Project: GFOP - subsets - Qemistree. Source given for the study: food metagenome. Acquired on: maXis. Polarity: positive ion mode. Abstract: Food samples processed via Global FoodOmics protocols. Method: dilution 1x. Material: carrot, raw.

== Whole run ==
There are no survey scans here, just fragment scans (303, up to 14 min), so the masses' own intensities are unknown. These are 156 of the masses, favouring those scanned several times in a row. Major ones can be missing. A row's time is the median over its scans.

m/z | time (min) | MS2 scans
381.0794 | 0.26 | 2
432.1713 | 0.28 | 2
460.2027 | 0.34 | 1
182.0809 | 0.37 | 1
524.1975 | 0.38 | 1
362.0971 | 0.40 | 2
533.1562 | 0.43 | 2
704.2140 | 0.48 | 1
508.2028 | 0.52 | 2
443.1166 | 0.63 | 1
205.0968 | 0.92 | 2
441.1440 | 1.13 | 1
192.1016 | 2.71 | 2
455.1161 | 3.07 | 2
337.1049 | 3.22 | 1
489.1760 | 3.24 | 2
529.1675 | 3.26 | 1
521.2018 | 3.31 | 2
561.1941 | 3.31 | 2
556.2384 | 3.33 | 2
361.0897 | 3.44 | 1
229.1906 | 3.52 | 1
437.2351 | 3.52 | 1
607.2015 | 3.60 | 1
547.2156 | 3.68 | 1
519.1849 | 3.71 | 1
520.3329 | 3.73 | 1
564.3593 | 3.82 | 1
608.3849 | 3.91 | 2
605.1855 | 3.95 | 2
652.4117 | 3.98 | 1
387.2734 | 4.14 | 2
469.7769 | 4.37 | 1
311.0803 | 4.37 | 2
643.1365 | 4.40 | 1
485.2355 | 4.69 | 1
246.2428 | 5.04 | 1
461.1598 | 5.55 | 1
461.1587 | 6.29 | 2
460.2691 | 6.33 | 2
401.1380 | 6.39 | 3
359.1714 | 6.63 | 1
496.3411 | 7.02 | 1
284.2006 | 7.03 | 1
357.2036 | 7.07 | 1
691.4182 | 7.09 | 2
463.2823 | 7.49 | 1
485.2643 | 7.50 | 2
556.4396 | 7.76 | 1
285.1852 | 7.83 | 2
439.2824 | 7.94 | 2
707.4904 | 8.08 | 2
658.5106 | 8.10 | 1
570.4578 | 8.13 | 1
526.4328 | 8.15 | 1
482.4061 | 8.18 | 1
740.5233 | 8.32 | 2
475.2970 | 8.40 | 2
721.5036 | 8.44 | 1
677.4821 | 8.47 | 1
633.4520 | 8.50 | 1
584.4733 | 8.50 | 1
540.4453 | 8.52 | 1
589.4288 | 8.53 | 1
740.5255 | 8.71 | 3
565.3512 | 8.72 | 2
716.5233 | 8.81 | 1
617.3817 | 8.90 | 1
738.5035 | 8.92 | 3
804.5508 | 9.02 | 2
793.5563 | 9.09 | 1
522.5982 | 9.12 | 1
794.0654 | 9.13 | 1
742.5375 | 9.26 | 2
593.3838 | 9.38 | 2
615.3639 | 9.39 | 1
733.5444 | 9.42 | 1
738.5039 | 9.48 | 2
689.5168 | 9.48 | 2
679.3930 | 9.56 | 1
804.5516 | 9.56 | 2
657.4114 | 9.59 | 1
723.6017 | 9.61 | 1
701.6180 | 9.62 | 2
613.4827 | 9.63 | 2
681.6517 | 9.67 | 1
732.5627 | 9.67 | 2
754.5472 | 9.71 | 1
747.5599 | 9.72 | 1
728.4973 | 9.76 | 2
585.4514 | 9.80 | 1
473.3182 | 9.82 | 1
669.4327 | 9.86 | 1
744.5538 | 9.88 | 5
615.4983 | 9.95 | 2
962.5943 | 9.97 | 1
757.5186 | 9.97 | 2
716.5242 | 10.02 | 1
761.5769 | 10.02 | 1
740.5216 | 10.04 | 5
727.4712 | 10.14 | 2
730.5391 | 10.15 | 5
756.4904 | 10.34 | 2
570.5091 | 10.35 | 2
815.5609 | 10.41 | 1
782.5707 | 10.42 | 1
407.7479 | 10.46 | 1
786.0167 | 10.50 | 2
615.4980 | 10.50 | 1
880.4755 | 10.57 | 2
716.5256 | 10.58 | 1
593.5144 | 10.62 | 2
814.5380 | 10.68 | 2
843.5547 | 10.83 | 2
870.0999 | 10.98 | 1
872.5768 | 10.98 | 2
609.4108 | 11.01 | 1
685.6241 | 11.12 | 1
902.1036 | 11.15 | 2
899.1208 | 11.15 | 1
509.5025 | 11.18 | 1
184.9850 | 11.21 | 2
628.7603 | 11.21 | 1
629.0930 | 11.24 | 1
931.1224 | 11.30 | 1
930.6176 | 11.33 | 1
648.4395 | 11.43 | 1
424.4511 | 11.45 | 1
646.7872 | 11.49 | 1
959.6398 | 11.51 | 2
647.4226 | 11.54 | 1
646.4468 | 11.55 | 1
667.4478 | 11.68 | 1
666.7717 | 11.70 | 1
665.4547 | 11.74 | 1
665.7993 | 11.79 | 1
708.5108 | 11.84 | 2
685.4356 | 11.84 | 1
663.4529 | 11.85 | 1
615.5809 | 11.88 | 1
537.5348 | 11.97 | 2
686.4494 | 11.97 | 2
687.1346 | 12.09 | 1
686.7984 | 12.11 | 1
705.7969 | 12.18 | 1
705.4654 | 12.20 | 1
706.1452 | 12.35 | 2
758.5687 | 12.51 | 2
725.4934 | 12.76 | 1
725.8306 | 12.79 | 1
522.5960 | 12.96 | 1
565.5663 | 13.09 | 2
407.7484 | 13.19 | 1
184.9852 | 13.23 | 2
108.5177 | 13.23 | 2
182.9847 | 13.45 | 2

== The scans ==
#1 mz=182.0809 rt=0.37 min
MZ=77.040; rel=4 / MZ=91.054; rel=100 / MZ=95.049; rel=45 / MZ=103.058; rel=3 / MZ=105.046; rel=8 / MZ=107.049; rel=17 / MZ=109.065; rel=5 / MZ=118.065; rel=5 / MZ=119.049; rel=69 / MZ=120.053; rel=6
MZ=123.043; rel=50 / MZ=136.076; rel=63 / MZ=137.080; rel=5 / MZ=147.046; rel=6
C9H11NO3, seen as [M+H]+. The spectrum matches Tyrosine, NC(Cc1ccc(O)cc1)C(=O)O (MSI level 2).
Peaks: 136.076 C8H10NO+ tyrosine immonium; 123.043 C7H7O2+ (C2H5NO lost); 119.049 C8H7O+ (CH5NO2 lost); 107.049 C7H7O+ hydroxybenzyl; 95.049 C6H7O+ (C3H5NO2 lost); 91.054 C7H7+ benzyl/tropylium

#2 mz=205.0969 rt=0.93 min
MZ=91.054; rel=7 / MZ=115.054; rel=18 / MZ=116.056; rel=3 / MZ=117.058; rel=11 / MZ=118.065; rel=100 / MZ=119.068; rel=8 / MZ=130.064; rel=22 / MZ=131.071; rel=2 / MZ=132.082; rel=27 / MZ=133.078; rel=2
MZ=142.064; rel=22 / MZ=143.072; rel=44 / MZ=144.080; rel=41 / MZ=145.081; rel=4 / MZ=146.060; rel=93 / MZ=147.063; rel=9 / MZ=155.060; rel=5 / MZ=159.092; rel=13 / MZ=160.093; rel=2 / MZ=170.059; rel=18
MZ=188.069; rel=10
Level 2: Tryptophan | C11H12N2O2 | [M+H]+ | NC(Cc1c[nH]c2ccccc12)C(=O)O.
Peaks: 188.069 C11H10NO2+ (NH3 lost); 170.059 C11H8NO+ (H2O + NH3 lost); 159.092 C10H11N2+ tryptophan immonium; 146.060 C9H8NO+ (C2H5NO lost); 144.080 C10H10N+ (CH3NO2 lost); 143.072 C10H9N+•; 142.064 C10H8N+ (CH5NO2 lost); 130.064 C9H8N+ indolylmethyl (quinolinium); 118.065 C8H8N+ (C3H5NO2 lost); 117.058 C8H7N+•; 115.054 C9H7+ (C2H6N2O2 lost); 91.054 C7H7+

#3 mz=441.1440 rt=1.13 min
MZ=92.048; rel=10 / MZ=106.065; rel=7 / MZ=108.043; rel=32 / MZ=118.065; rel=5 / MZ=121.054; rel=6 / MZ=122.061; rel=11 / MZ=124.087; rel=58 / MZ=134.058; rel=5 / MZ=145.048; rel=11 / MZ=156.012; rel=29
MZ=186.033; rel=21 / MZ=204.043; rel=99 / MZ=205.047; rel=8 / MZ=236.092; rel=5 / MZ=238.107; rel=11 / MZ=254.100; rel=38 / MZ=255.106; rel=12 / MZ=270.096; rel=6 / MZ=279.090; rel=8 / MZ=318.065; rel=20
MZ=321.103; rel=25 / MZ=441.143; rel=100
[M+H]+ of C18H24N4O7S, probably Cc1cc(C)nc(NS(=O)(=O)c2ccc(NC3OC(CO)C(O)C(O)C3O)cc2)n1. Class: Benzene and substituted derivatives.
Peaks: 441.143 precursor; 321.103 C16H19NO4S+•; 318.065 C12H16NO7S+; 270.096 C12H16NO6+; 254.100 C16H16NS+; 238.107 C12H16NO4+; 236.092 C12H14NO4+; 204.043 C6H10N3O3S+; 124.087 C6H10N3+; 118.065 C8H8N+; 108.043 C6H6NO+; 106.065 C7H8N+
Chance of each structure for C18H24N4O7S [M+H]+: 0.76 Cc1cc(C)nc(NS(=O)(=O)c2ccc(NC3OC(CO)C(O)C(O)C3O)cc2)n1; 0.24 not listed

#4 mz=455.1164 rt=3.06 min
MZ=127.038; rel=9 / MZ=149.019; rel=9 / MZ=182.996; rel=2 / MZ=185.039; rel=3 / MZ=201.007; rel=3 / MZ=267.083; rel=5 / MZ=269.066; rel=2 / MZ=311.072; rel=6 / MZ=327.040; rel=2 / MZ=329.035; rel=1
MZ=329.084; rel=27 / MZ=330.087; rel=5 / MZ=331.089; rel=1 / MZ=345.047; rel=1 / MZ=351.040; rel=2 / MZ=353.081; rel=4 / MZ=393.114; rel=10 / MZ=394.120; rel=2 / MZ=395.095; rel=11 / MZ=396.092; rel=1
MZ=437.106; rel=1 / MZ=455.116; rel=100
C18H24O12, [M+Na]+: Licoagroside B or an isomer (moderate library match). Cc1occc(=O)c1OC1OC(COC(=O)CC(C)(O)CC(=O)O)C(O)C(O)C1O.
Peaks: 455.116 precursor; 395.095 C16H20NaO10+ (C2H4O2 lost); 393.114 C17H22NaO9+ (CH2O3 lost); 329.084 C12H18NaO9+; 311.072 C12H16NaO8+; 269.066 C12H13O7+; 267.083 C11H16NaO6+; 127.038 C6H7O3+

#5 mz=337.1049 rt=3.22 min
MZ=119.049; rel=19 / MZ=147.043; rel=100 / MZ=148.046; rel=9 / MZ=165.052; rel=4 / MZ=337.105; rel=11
[M+Na]+ of C18H18O5, probably Diethylene glycol dibenzoate, O=C(OCCOCCOC(=O)c1ccccc1)c1ccccc1. This ion alone may not settle the call.
Peaks: 337.105 precursor; 147.043 C9H7O2+; 119.049 C8H7O+

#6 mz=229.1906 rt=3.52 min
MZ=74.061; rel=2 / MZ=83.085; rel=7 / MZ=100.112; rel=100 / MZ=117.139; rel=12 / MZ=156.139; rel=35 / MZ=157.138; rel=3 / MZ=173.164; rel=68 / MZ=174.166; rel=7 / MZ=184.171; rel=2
[M+H]+ of C12H24N2O2, probably N-[6-(propanoylamino)hexyl]propanamide, CCC(=O)NCCCCCCNC(=O)CC.
Peaks: 173.164 C9H21N2O+ (C3H4O lost); 156.139 C9H18NO+ (C3H7NO lost); 117.139 C6H17N2+; 100.112 C6H14N+; 83.085 C6H11+
Chance of each structure for C12H24N2O2 [M+H]+: 0.74 N-[6-(propanoylamino)hexyl]propanamide, CCC(=O)NCCCCCCNC(=O)CC; 0.26 not listed

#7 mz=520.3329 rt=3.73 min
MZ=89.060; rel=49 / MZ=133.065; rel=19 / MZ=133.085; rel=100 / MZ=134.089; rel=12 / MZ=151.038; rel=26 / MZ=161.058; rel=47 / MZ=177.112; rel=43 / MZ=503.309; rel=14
undecaethylene glycol, OCCOCCOCCOCCOCCOCCOCCOCCOCCOCCOCCO; C22H46O12, [M+NH4]+. No standard was run.
Peaks: 177.112 C8H17O4+; 151.038 C8H7O3+; 133.085 C6H13O3+; 133.065 C9H9O+; 89.060 C4H9O2+
Chance of each structure for C22H46O12 [M+NH4]+: 0.96 undecaethylene glycol, OCCOCCOCCOCCOCCOCCOCCOCCOCCOCCOCCO; 0.04 not listed

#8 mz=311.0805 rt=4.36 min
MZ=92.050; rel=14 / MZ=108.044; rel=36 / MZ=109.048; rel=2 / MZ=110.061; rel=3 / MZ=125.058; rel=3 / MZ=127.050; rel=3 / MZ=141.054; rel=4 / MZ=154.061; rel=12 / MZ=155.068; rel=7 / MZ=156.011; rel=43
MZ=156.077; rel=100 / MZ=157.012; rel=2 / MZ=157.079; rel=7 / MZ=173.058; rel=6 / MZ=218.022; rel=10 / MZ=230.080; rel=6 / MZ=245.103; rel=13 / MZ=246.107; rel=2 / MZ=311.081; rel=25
[M+H]+ of C12H14N4O4S, probably Sulfadimethoxine, COc1cc(NS(=O)(=O)c2ccc(N)cc2)nc(OC)n1.
Peaks: 311.081 precursor; 245.103 C12H13N4O2+ (H2O2S lost); 218.022 C6H8N3O4S+ (C6H7N lost); 156.077 C6H10N3O2+; 156.011 C6H6NO2S+; 154.061 C6H8N3O2+; 141.054 C7H9O3+; 108.044 C6H6NO+; 92.050 C6H6N+
Chance of each structure for C12H14N4O4S [M+H]+: 0.79 Sulfadimethoxine, COc1cc(NS(=O)(=O)c2ccc(N)cc2)nc(OC)n1; 0.09 sulphamoprine, COc1cc(OC)nc(NS(=O)(=O)c2ccc(N)cc2)n1; 0.05 Sulfadoxine, COc1ncnc(NS(=O)(=O)c2ccc(N)cc2)c1OC; 0.07 not listed

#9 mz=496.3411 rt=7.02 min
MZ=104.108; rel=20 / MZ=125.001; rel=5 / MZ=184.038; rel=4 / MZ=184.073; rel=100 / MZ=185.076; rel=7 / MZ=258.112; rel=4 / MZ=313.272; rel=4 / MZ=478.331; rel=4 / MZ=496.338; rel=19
lysophosphatidylcholine; LPC 16:0; C24H50NO7P; [M+H]+.
Peaks: 496.338 precursor; 313.272 C19H37O3+; 184.073 C5H15NO4P+; 104.108 C5H14NO+

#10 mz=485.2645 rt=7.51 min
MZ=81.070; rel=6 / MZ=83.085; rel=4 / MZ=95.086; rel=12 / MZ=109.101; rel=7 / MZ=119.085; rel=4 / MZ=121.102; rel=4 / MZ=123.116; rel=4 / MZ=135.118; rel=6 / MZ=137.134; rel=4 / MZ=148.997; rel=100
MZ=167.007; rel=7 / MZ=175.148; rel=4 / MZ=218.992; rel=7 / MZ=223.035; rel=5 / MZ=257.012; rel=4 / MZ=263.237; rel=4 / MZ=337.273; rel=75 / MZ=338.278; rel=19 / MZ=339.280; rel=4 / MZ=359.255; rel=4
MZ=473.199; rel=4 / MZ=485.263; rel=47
Tentatively CCCCCC=CCC=CCCCCCCCC(=O)OCC(O)COP(=O)(O)OCC or a related isomer (C23H43O7P, [M+Na]+).
Peaks: 485.263 precursor; 359.255 C21H36NaO3+; 337.273 C21H37O3+; 263.237 C18H31O+; 175.148 C13H19+; 167.007 C2H9NaO5P+; 148.997 C2H7NaO4P+; 123.116 C9H15+; 109.101 C8H13+; 95.086 C7H11+; 83.085 C6H11+; 81.070 C6H9+
Chance of each structure for C23H43O7P [M+Na]+: 0.35 CCCCCC=CCC=CCCCCCCCC(=O)OCC(O)COP(=O)(O)OCC; 0.07 CCCCCC=CCC=CCCCCCCCC(=O)OCC(O)COP(=O)(OC)OC (in silico); 0.58 not listed

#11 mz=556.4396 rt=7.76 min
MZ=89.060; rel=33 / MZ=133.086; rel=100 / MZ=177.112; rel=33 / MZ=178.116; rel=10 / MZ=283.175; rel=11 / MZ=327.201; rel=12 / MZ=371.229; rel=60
[M+NH4]+ of C28H58O9; probably Octaethylene glycol monododecyl ether, CCCCCCCCCCCCOCCOCCOCCOCCOCCOCCOCCOCCO or a near isomer.
Peaks: 371.229 C16H35O9+; 327.201 C14H31O8+; 283.175 C12H27O7+; 177.112 C8H17O4+; 133.086 C6H13O3+; 89.060 C4H9O2+

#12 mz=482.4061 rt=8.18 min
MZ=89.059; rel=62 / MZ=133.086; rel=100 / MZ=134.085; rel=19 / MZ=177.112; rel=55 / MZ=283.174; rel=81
Tentatively CCCCCCCCCCCCCOCCOCCOCCOCCOCCOCCO or a related isomer (C25H52O7, [M+NH4]+).
Peaks: 283.174 C12H27O7+

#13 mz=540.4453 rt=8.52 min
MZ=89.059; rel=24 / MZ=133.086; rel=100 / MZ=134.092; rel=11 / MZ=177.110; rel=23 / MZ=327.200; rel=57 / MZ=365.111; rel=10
Tentatively CCCCCCCCCCCCCCOCCOCCOCCOCCOCCOCCOCCO or a related isomer (C28H58O8, [M+NH4]+).
Peaks: 327.200 C14H31O8+

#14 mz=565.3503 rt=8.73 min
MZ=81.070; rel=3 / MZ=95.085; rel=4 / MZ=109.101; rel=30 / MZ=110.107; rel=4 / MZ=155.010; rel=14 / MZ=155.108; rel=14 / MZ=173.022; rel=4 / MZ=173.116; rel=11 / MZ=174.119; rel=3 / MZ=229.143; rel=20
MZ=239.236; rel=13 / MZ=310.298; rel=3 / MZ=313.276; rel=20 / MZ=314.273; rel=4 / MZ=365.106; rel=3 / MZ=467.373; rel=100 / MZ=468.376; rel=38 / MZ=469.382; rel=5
Probably PA 25:1;O, C28H53O9P, as [M+H]+.
Peaks: 467.373 C28H51O5+ (H3PO4 lost); 239.236 C16H31O+; 229.143 C12H21O4+; 173.116 C9H17O3+; 155.010 C3H8O5P+; 109.101 C8H13+; 95.085 C7H11+

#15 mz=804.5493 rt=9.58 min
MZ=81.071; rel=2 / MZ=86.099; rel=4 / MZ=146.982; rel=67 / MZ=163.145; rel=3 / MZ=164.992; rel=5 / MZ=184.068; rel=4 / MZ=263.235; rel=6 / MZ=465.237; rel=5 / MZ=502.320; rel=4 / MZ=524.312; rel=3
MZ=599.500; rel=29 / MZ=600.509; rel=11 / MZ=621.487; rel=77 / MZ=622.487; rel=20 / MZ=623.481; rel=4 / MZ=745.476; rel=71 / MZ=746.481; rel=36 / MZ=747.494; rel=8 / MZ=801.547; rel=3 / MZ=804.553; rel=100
A weak lead: PC 36:4, C44H80NO8P, [M+Na]+.
Peaks: 804.553 precursor; 747.494 C41H73NaO8P+ (C3H7N lost); 746.481 C41H72NaO8P+•; 745.476 C41H71NaO8P+ (C3H9N lost); 164.992 C2H7NaO5P+; 146.982 C2H5NaO4P+

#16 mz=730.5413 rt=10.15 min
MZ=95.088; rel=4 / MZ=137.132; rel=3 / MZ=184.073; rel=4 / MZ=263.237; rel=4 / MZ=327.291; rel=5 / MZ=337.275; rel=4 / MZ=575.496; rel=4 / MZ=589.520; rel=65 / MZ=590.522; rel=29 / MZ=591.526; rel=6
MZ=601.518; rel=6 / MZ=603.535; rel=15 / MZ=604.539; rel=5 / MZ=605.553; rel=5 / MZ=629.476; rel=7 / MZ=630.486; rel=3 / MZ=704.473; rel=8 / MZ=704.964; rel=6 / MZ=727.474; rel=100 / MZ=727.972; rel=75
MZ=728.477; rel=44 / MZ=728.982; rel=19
PE 35:2, C40H76NO8P, [M+H]+; phosphatidylethanolamine by its class-specific fragments.
Peaks: 603.535 C39H71O4+; 601.518 C39H69O4+; 589.520 C38H69O4+

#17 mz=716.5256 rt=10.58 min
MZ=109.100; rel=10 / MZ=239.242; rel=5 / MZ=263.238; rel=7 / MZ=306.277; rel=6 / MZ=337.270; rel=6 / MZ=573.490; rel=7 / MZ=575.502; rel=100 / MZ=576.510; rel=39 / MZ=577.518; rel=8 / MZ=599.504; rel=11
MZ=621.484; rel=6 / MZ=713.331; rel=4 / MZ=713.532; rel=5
phosphatidylethanolamine; PE 34:2; C39H74NO8P; [M+H]+.
Peaks: 621.484 C34H70O7P+ (C5H5NO lost); 577.518 C37H69O4+; 576.510 C33H71NO4P+; 575.502 C37H67O4+; 306.277 C20H36NO+; 263.238 C18H31O+

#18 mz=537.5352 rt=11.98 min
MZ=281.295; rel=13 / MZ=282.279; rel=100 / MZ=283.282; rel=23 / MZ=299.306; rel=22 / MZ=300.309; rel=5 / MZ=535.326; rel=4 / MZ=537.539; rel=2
Tentatively N-[2-(hexadecanoylamino)ethyl]hexadecanamide, CCCCCCCCCCCCCCCC(=O)NCCNC(=O)CCCCCCCCCCCCCCC or a related isomer (C34H68N2O2, [M+H]+).
Peaks: 537.539 precursor; 299.306 C18H39N2O+; 282.279 C18H36NO+; 281.295 C18H37N2+

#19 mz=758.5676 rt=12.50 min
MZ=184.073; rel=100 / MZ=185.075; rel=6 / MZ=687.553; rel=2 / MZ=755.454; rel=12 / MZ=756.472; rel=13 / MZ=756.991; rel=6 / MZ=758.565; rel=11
[M+H]+ of PC 34:2, C42H80NO8P (rule-based lipid annotation). Sum composition; the individual chains are not resolved.
Peaks: 758.565 precursor; 184.073 C5H15NO4P+

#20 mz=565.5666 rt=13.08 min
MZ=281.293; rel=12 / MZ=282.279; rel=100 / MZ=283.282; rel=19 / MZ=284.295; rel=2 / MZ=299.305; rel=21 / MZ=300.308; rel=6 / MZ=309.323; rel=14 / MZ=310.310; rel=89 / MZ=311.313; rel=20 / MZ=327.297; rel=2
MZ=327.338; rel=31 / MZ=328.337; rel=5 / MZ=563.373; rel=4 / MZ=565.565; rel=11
Tentatively N-[2-(hexadecanoylamino)ethyl]octadecanamide, CCCCCCCCCCCCCCCCCC(=O)NCCNC(=O)CCCCCCCCCCCCCCC or a related isomer (C36H72N2O2, [M+H]+). Class: Fatty Acyls.
Peaks: 565.565 precursor; 327.338 C20H43N2O+; 310.310 C20H40NO+; 299.305 C18H39N2O+; 282.279 C18H36NO+

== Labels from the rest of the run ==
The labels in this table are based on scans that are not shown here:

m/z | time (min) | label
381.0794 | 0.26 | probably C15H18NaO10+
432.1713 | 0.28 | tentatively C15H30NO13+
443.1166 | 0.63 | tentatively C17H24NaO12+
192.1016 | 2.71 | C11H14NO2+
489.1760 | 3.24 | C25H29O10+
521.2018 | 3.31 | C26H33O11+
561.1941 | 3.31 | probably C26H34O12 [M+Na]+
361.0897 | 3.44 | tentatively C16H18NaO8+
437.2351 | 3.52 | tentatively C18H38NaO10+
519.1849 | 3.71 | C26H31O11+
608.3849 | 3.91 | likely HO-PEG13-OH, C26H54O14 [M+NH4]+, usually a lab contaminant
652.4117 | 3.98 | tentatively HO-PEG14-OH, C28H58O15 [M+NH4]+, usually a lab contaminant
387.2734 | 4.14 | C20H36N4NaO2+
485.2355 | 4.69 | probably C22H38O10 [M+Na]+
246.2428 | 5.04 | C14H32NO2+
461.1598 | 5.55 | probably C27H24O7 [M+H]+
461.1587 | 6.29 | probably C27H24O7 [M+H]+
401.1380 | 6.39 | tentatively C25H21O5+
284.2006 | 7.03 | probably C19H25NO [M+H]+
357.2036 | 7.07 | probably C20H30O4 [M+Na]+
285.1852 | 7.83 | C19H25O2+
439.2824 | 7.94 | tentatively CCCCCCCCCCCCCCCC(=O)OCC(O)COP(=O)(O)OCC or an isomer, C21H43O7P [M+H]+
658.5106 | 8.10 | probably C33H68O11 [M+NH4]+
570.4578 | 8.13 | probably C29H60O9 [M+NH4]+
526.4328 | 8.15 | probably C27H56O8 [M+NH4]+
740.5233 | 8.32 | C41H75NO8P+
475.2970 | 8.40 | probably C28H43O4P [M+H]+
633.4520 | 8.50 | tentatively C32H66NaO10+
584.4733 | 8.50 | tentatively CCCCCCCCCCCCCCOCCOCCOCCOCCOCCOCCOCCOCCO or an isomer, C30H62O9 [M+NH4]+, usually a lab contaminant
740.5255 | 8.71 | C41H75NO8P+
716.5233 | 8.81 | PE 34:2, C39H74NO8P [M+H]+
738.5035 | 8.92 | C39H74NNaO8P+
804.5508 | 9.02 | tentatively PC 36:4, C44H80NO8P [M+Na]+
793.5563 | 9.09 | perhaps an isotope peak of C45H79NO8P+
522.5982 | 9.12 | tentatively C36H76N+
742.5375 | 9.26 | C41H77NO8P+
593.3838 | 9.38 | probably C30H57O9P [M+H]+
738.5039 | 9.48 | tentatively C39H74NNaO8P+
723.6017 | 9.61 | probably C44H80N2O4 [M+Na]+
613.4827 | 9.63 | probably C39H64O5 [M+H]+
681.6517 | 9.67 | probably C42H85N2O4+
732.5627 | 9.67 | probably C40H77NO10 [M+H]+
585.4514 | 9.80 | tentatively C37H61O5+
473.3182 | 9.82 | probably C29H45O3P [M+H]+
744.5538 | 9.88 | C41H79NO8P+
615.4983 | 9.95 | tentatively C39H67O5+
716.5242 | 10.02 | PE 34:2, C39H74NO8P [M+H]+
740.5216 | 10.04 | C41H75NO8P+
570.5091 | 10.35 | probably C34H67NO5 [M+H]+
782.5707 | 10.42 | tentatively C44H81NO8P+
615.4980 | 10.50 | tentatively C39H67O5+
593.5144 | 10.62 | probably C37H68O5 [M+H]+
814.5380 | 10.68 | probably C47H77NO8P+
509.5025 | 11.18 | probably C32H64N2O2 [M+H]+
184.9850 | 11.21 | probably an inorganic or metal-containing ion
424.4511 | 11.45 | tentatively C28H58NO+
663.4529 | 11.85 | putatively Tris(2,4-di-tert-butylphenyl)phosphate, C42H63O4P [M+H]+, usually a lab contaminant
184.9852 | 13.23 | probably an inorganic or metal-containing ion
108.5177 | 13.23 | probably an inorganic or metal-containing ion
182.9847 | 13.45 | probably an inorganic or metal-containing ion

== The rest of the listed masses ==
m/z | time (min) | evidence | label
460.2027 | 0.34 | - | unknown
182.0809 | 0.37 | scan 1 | putatively Tyrosine, C9H11NO3 [M+H]+
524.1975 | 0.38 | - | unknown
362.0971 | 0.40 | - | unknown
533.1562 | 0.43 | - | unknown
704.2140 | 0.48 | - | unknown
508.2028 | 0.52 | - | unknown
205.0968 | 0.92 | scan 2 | putatively Tryptophan, C11H12N2O2 [M+H]+
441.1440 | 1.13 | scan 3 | likely Cc1cc(C)nc(NS(=O)(=O)c2ccc(NC3OC(CO)C(O)C(O)C3O)cc2)n1, C18H24N4O7S [M+H]+
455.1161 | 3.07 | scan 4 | tentatively Licoagroside B or an isomer, C18H24O12 [M+Na]+
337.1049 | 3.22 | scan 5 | likely Diethylene glycol dibenzoate, C18H18O5 [M+Na]+, usually a lab contaminant
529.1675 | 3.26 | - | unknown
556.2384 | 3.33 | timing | probably [M+NH4]+ of the molecule that gives 561.1941 (C26H34O12)
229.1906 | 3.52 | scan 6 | likely N-[6-(propanoylamino)hexyl]propanamide, C12H24N2O2 [M+H]+
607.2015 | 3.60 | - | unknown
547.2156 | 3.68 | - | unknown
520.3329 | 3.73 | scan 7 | undecaethylene glycol, C22H46O12 [M+NH4]+, usually a lab contaminant
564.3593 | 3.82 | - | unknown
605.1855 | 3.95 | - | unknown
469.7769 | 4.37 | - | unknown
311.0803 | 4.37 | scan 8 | likely Sulfadimethoxine, C12H14N4O4S [M+H]+, often an added standard
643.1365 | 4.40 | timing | probably [2M+Na]+ of the molecule that gives 311.0803 (likely Sulfadimethoxine), often an added standard
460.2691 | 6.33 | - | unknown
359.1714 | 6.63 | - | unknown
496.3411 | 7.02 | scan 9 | LPC 16:0, C24H50NO7P [M+H]+
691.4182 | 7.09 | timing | probably [2M+Na]+ of the molecule that gives 357.2036 (C20H30O4)
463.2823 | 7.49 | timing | probably [M+H]+ of the molecule that gives 485.2643 (tentatively CCCCCC=CCC=CCCCCCCCC(=O)OCC(O)COP(=O)(O)OCC or an isomer)
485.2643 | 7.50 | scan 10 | tentatively CCCCCC=CCC=CCCCCCCCC(=O)OCC(O)COP(=O)(O)OCC or an isomer, C23H43O7P [M+Na]+
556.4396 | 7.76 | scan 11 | likely Octaethylene glycol monododecyl ether or an isomer, C28H58O9 [M+NH4]+, usually a lab contaminant
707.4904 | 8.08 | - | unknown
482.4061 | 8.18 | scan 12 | tentatively CCCCCCCCCCCCCOCCOCCOCCOCCOCCOCCO or an isomer, C25H52O7 [M+NH4]+, usually a lab contaminant
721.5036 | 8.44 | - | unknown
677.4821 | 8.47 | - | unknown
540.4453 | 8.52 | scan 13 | tentatively CCCCCCCCCCCCCCOCCOCCOCCOCCOCCOCCOCCO or an isomer, C28H58O8 [M+NH4]+, usually a lab contaminant
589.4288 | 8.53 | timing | probably [M+Na]+ of the molecule that gives 584.4733 (tentatively CCCCCCCCCCCCCCOCCOCCOCCOCCOCCOCCOCCOCCO or an isomer), usually a lab contaminant
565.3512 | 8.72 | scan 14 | likely PA 25:1;O, C28H53O9P [M+H]+
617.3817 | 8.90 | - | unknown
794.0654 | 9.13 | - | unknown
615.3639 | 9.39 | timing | probably [M+Na]+ of the molecule that gives 593.3838 (C30H57O9P)
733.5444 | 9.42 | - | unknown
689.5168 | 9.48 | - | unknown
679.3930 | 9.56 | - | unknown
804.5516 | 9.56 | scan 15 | tentatively PC 36:4, C44H80NO8P [M+Na]+
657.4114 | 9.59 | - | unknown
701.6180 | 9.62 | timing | probably [M+H]+ of the molecule that gives 723.6017 (C44H80N2O4)
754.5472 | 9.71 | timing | probably [M+Na]+ of the molecule that gives 732.5627 (C40H77NO10)
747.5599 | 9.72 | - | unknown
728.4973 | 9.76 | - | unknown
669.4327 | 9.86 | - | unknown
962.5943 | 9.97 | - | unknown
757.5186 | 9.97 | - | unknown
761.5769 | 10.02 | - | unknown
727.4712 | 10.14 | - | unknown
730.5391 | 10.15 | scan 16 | PE 35:2, C40H76NO8P [M+H]+
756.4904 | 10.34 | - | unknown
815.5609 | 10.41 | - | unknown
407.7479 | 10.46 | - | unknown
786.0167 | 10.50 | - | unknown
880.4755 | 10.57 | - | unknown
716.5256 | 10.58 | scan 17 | PE 34:2, C39H74NO8P [M+H]+
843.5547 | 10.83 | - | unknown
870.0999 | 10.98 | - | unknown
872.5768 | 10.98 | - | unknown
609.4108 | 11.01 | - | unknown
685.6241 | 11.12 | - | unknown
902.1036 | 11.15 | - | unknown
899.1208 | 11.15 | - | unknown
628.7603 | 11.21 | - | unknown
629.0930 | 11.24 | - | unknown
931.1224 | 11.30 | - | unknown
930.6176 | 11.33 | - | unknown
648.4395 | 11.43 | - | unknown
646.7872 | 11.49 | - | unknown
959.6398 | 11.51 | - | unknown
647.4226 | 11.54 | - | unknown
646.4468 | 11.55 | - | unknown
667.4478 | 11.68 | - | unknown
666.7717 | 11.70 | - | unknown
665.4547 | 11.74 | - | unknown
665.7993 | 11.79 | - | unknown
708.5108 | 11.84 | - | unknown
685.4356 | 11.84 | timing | probably [M+Na]+ of the molecule that gives 663.4529 (putatively Tris(2,4-di-tert-butylphenyl)phosphate), usually a lab contaminant
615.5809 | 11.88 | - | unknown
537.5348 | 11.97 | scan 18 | tentatively N-[2-(hexadecanoylamino)ethyl]hexadecanamide or an isomer, C34H68N2O2 [M+H]+, usually a lab contaminant
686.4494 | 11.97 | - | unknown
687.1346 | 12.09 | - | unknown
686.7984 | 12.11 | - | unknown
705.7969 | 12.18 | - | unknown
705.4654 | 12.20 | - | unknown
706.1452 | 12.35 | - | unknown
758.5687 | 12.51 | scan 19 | PC 34:2, C42H80NO8P [M+H]+
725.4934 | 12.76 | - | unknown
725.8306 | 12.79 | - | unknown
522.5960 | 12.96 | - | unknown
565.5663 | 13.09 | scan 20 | tentatively N-[2-(hexadecanoylamino)ethyl]octadecanamide or an isomer, C36H72N2O2 [M+H]+, usually a lab contaminant
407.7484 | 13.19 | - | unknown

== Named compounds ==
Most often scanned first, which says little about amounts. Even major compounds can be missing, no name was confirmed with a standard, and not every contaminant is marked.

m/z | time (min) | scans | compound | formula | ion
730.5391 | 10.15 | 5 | PE 35:2 | C40H76NO8P | [M+H]+
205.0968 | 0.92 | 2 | putatively Tryptophan | C11H12N2O2 | [M+H]+
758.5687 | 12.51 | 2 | PC 34:2 | C42H80NO8P | [M+H]+
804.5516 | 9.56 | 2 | tentatively PC 36:4 | C44H80NO8P | [M+Na]+
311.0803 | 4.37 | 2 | likely Sulfadimethoxine, often an added standard | C12H14N4O4S | [M+H]+
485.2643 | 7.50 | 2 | tentatively CCCCCC=CCC=CCCCCCCCC(=O)OCC(O)COP(=O)(O)OCC or an isomer | C23H43O7P | [M+Na]+
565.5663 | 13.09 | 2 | tentatively N-[2-(hexadecanoylamino)ethyl]octadecanamide or an isomer, usually a lab contaminant | C36H72N2O2 | [M+H]+
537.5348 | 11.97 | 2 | tentatively N-[2-(hexadecanoylamino)ethyl]hexadecanamide or an isomer, usually a lab contaminant | C34H68N2O2 | [M+H]+
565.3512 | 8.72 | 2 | likely PA 25:1;O | C28H53O9P | [M+H]+
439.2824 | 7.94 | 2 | tentatively CCCCCCCCCCCCCCCC(=O)OCC(O)COP(=O)(O)OCC or an isomer | C21H43O7P | [M+H]+
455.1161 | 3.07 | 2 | tentatively Licoagroside B or an isomer | C18H24O12 | [M+Na]+
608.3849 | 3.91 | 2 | likely HO-PEG13-OH, usually a lab contaminant | C26H54O14 | [M+NH4]+
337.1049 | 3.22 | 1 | likely Diethylene glycol dibenzoate, usually a lab contaminant | C18H18O5 | [M+Na]+
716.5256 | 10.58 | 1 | PE 34:2 | C39H74NO8P | [M+H]+
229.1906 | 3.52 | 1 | likely N-[6-(propanoylamino)hexyl]propanamide | C12H24N2O2 | [M+H]+
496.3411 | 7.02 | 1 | LPC 16:0 | C24H50NO7P | [M+H]+
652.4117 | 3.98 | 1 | tentatively HO-PEG14-OH, usually a lab contaminant | C28H58O15 | [M+NH4]+
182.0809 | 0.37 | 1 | putatively Tyrosine | C9H11NO3 | [M+H]+
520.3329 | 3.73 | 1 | undecaethylene glycol, usually a lab contaminant | C22H46O12 | [M+NH4]+
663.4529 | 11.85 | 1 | putatively Tris(2,4-di-tert-butylphenyl)phosphate, usually a lab contaminant | C42H63O4P | [M+H]+
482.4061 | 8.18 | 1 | tentatively CCCCCCCCCCCCCOCCOCCOCCOCCOCCOCCO or an isomer, usually a lab contaminant | C25H52O7 | [M+NH4]+
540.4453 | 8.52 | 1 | tentatively CCCCCCCCCCCCCCOCCOCCOCCOCCOCCOCCOCCO or an isomer, usually a lab contaminant | C28H58O8 | [M+NH4]+
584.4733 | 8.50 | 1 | tentatively CCCCCCCCCCCCCCOCCOCCOCCOCCOCCOCCOCCOCCO or an isomer, usually a lab contaminant | C30H62O9 | [M+NH4]+
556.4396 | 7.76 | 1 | likely Octaethylene glycol monododecyl ether or an isomer, usually a lab contaminant | C28H58O9 | [M+NH4]+
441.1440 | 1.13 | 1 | likely Cc1cc(C)nc(NS(=O)(=O)c2ccc(NC3OC(CO)C(O)C(O)C3O)cc2)n1 | C18H24N4O7S | [M+H]+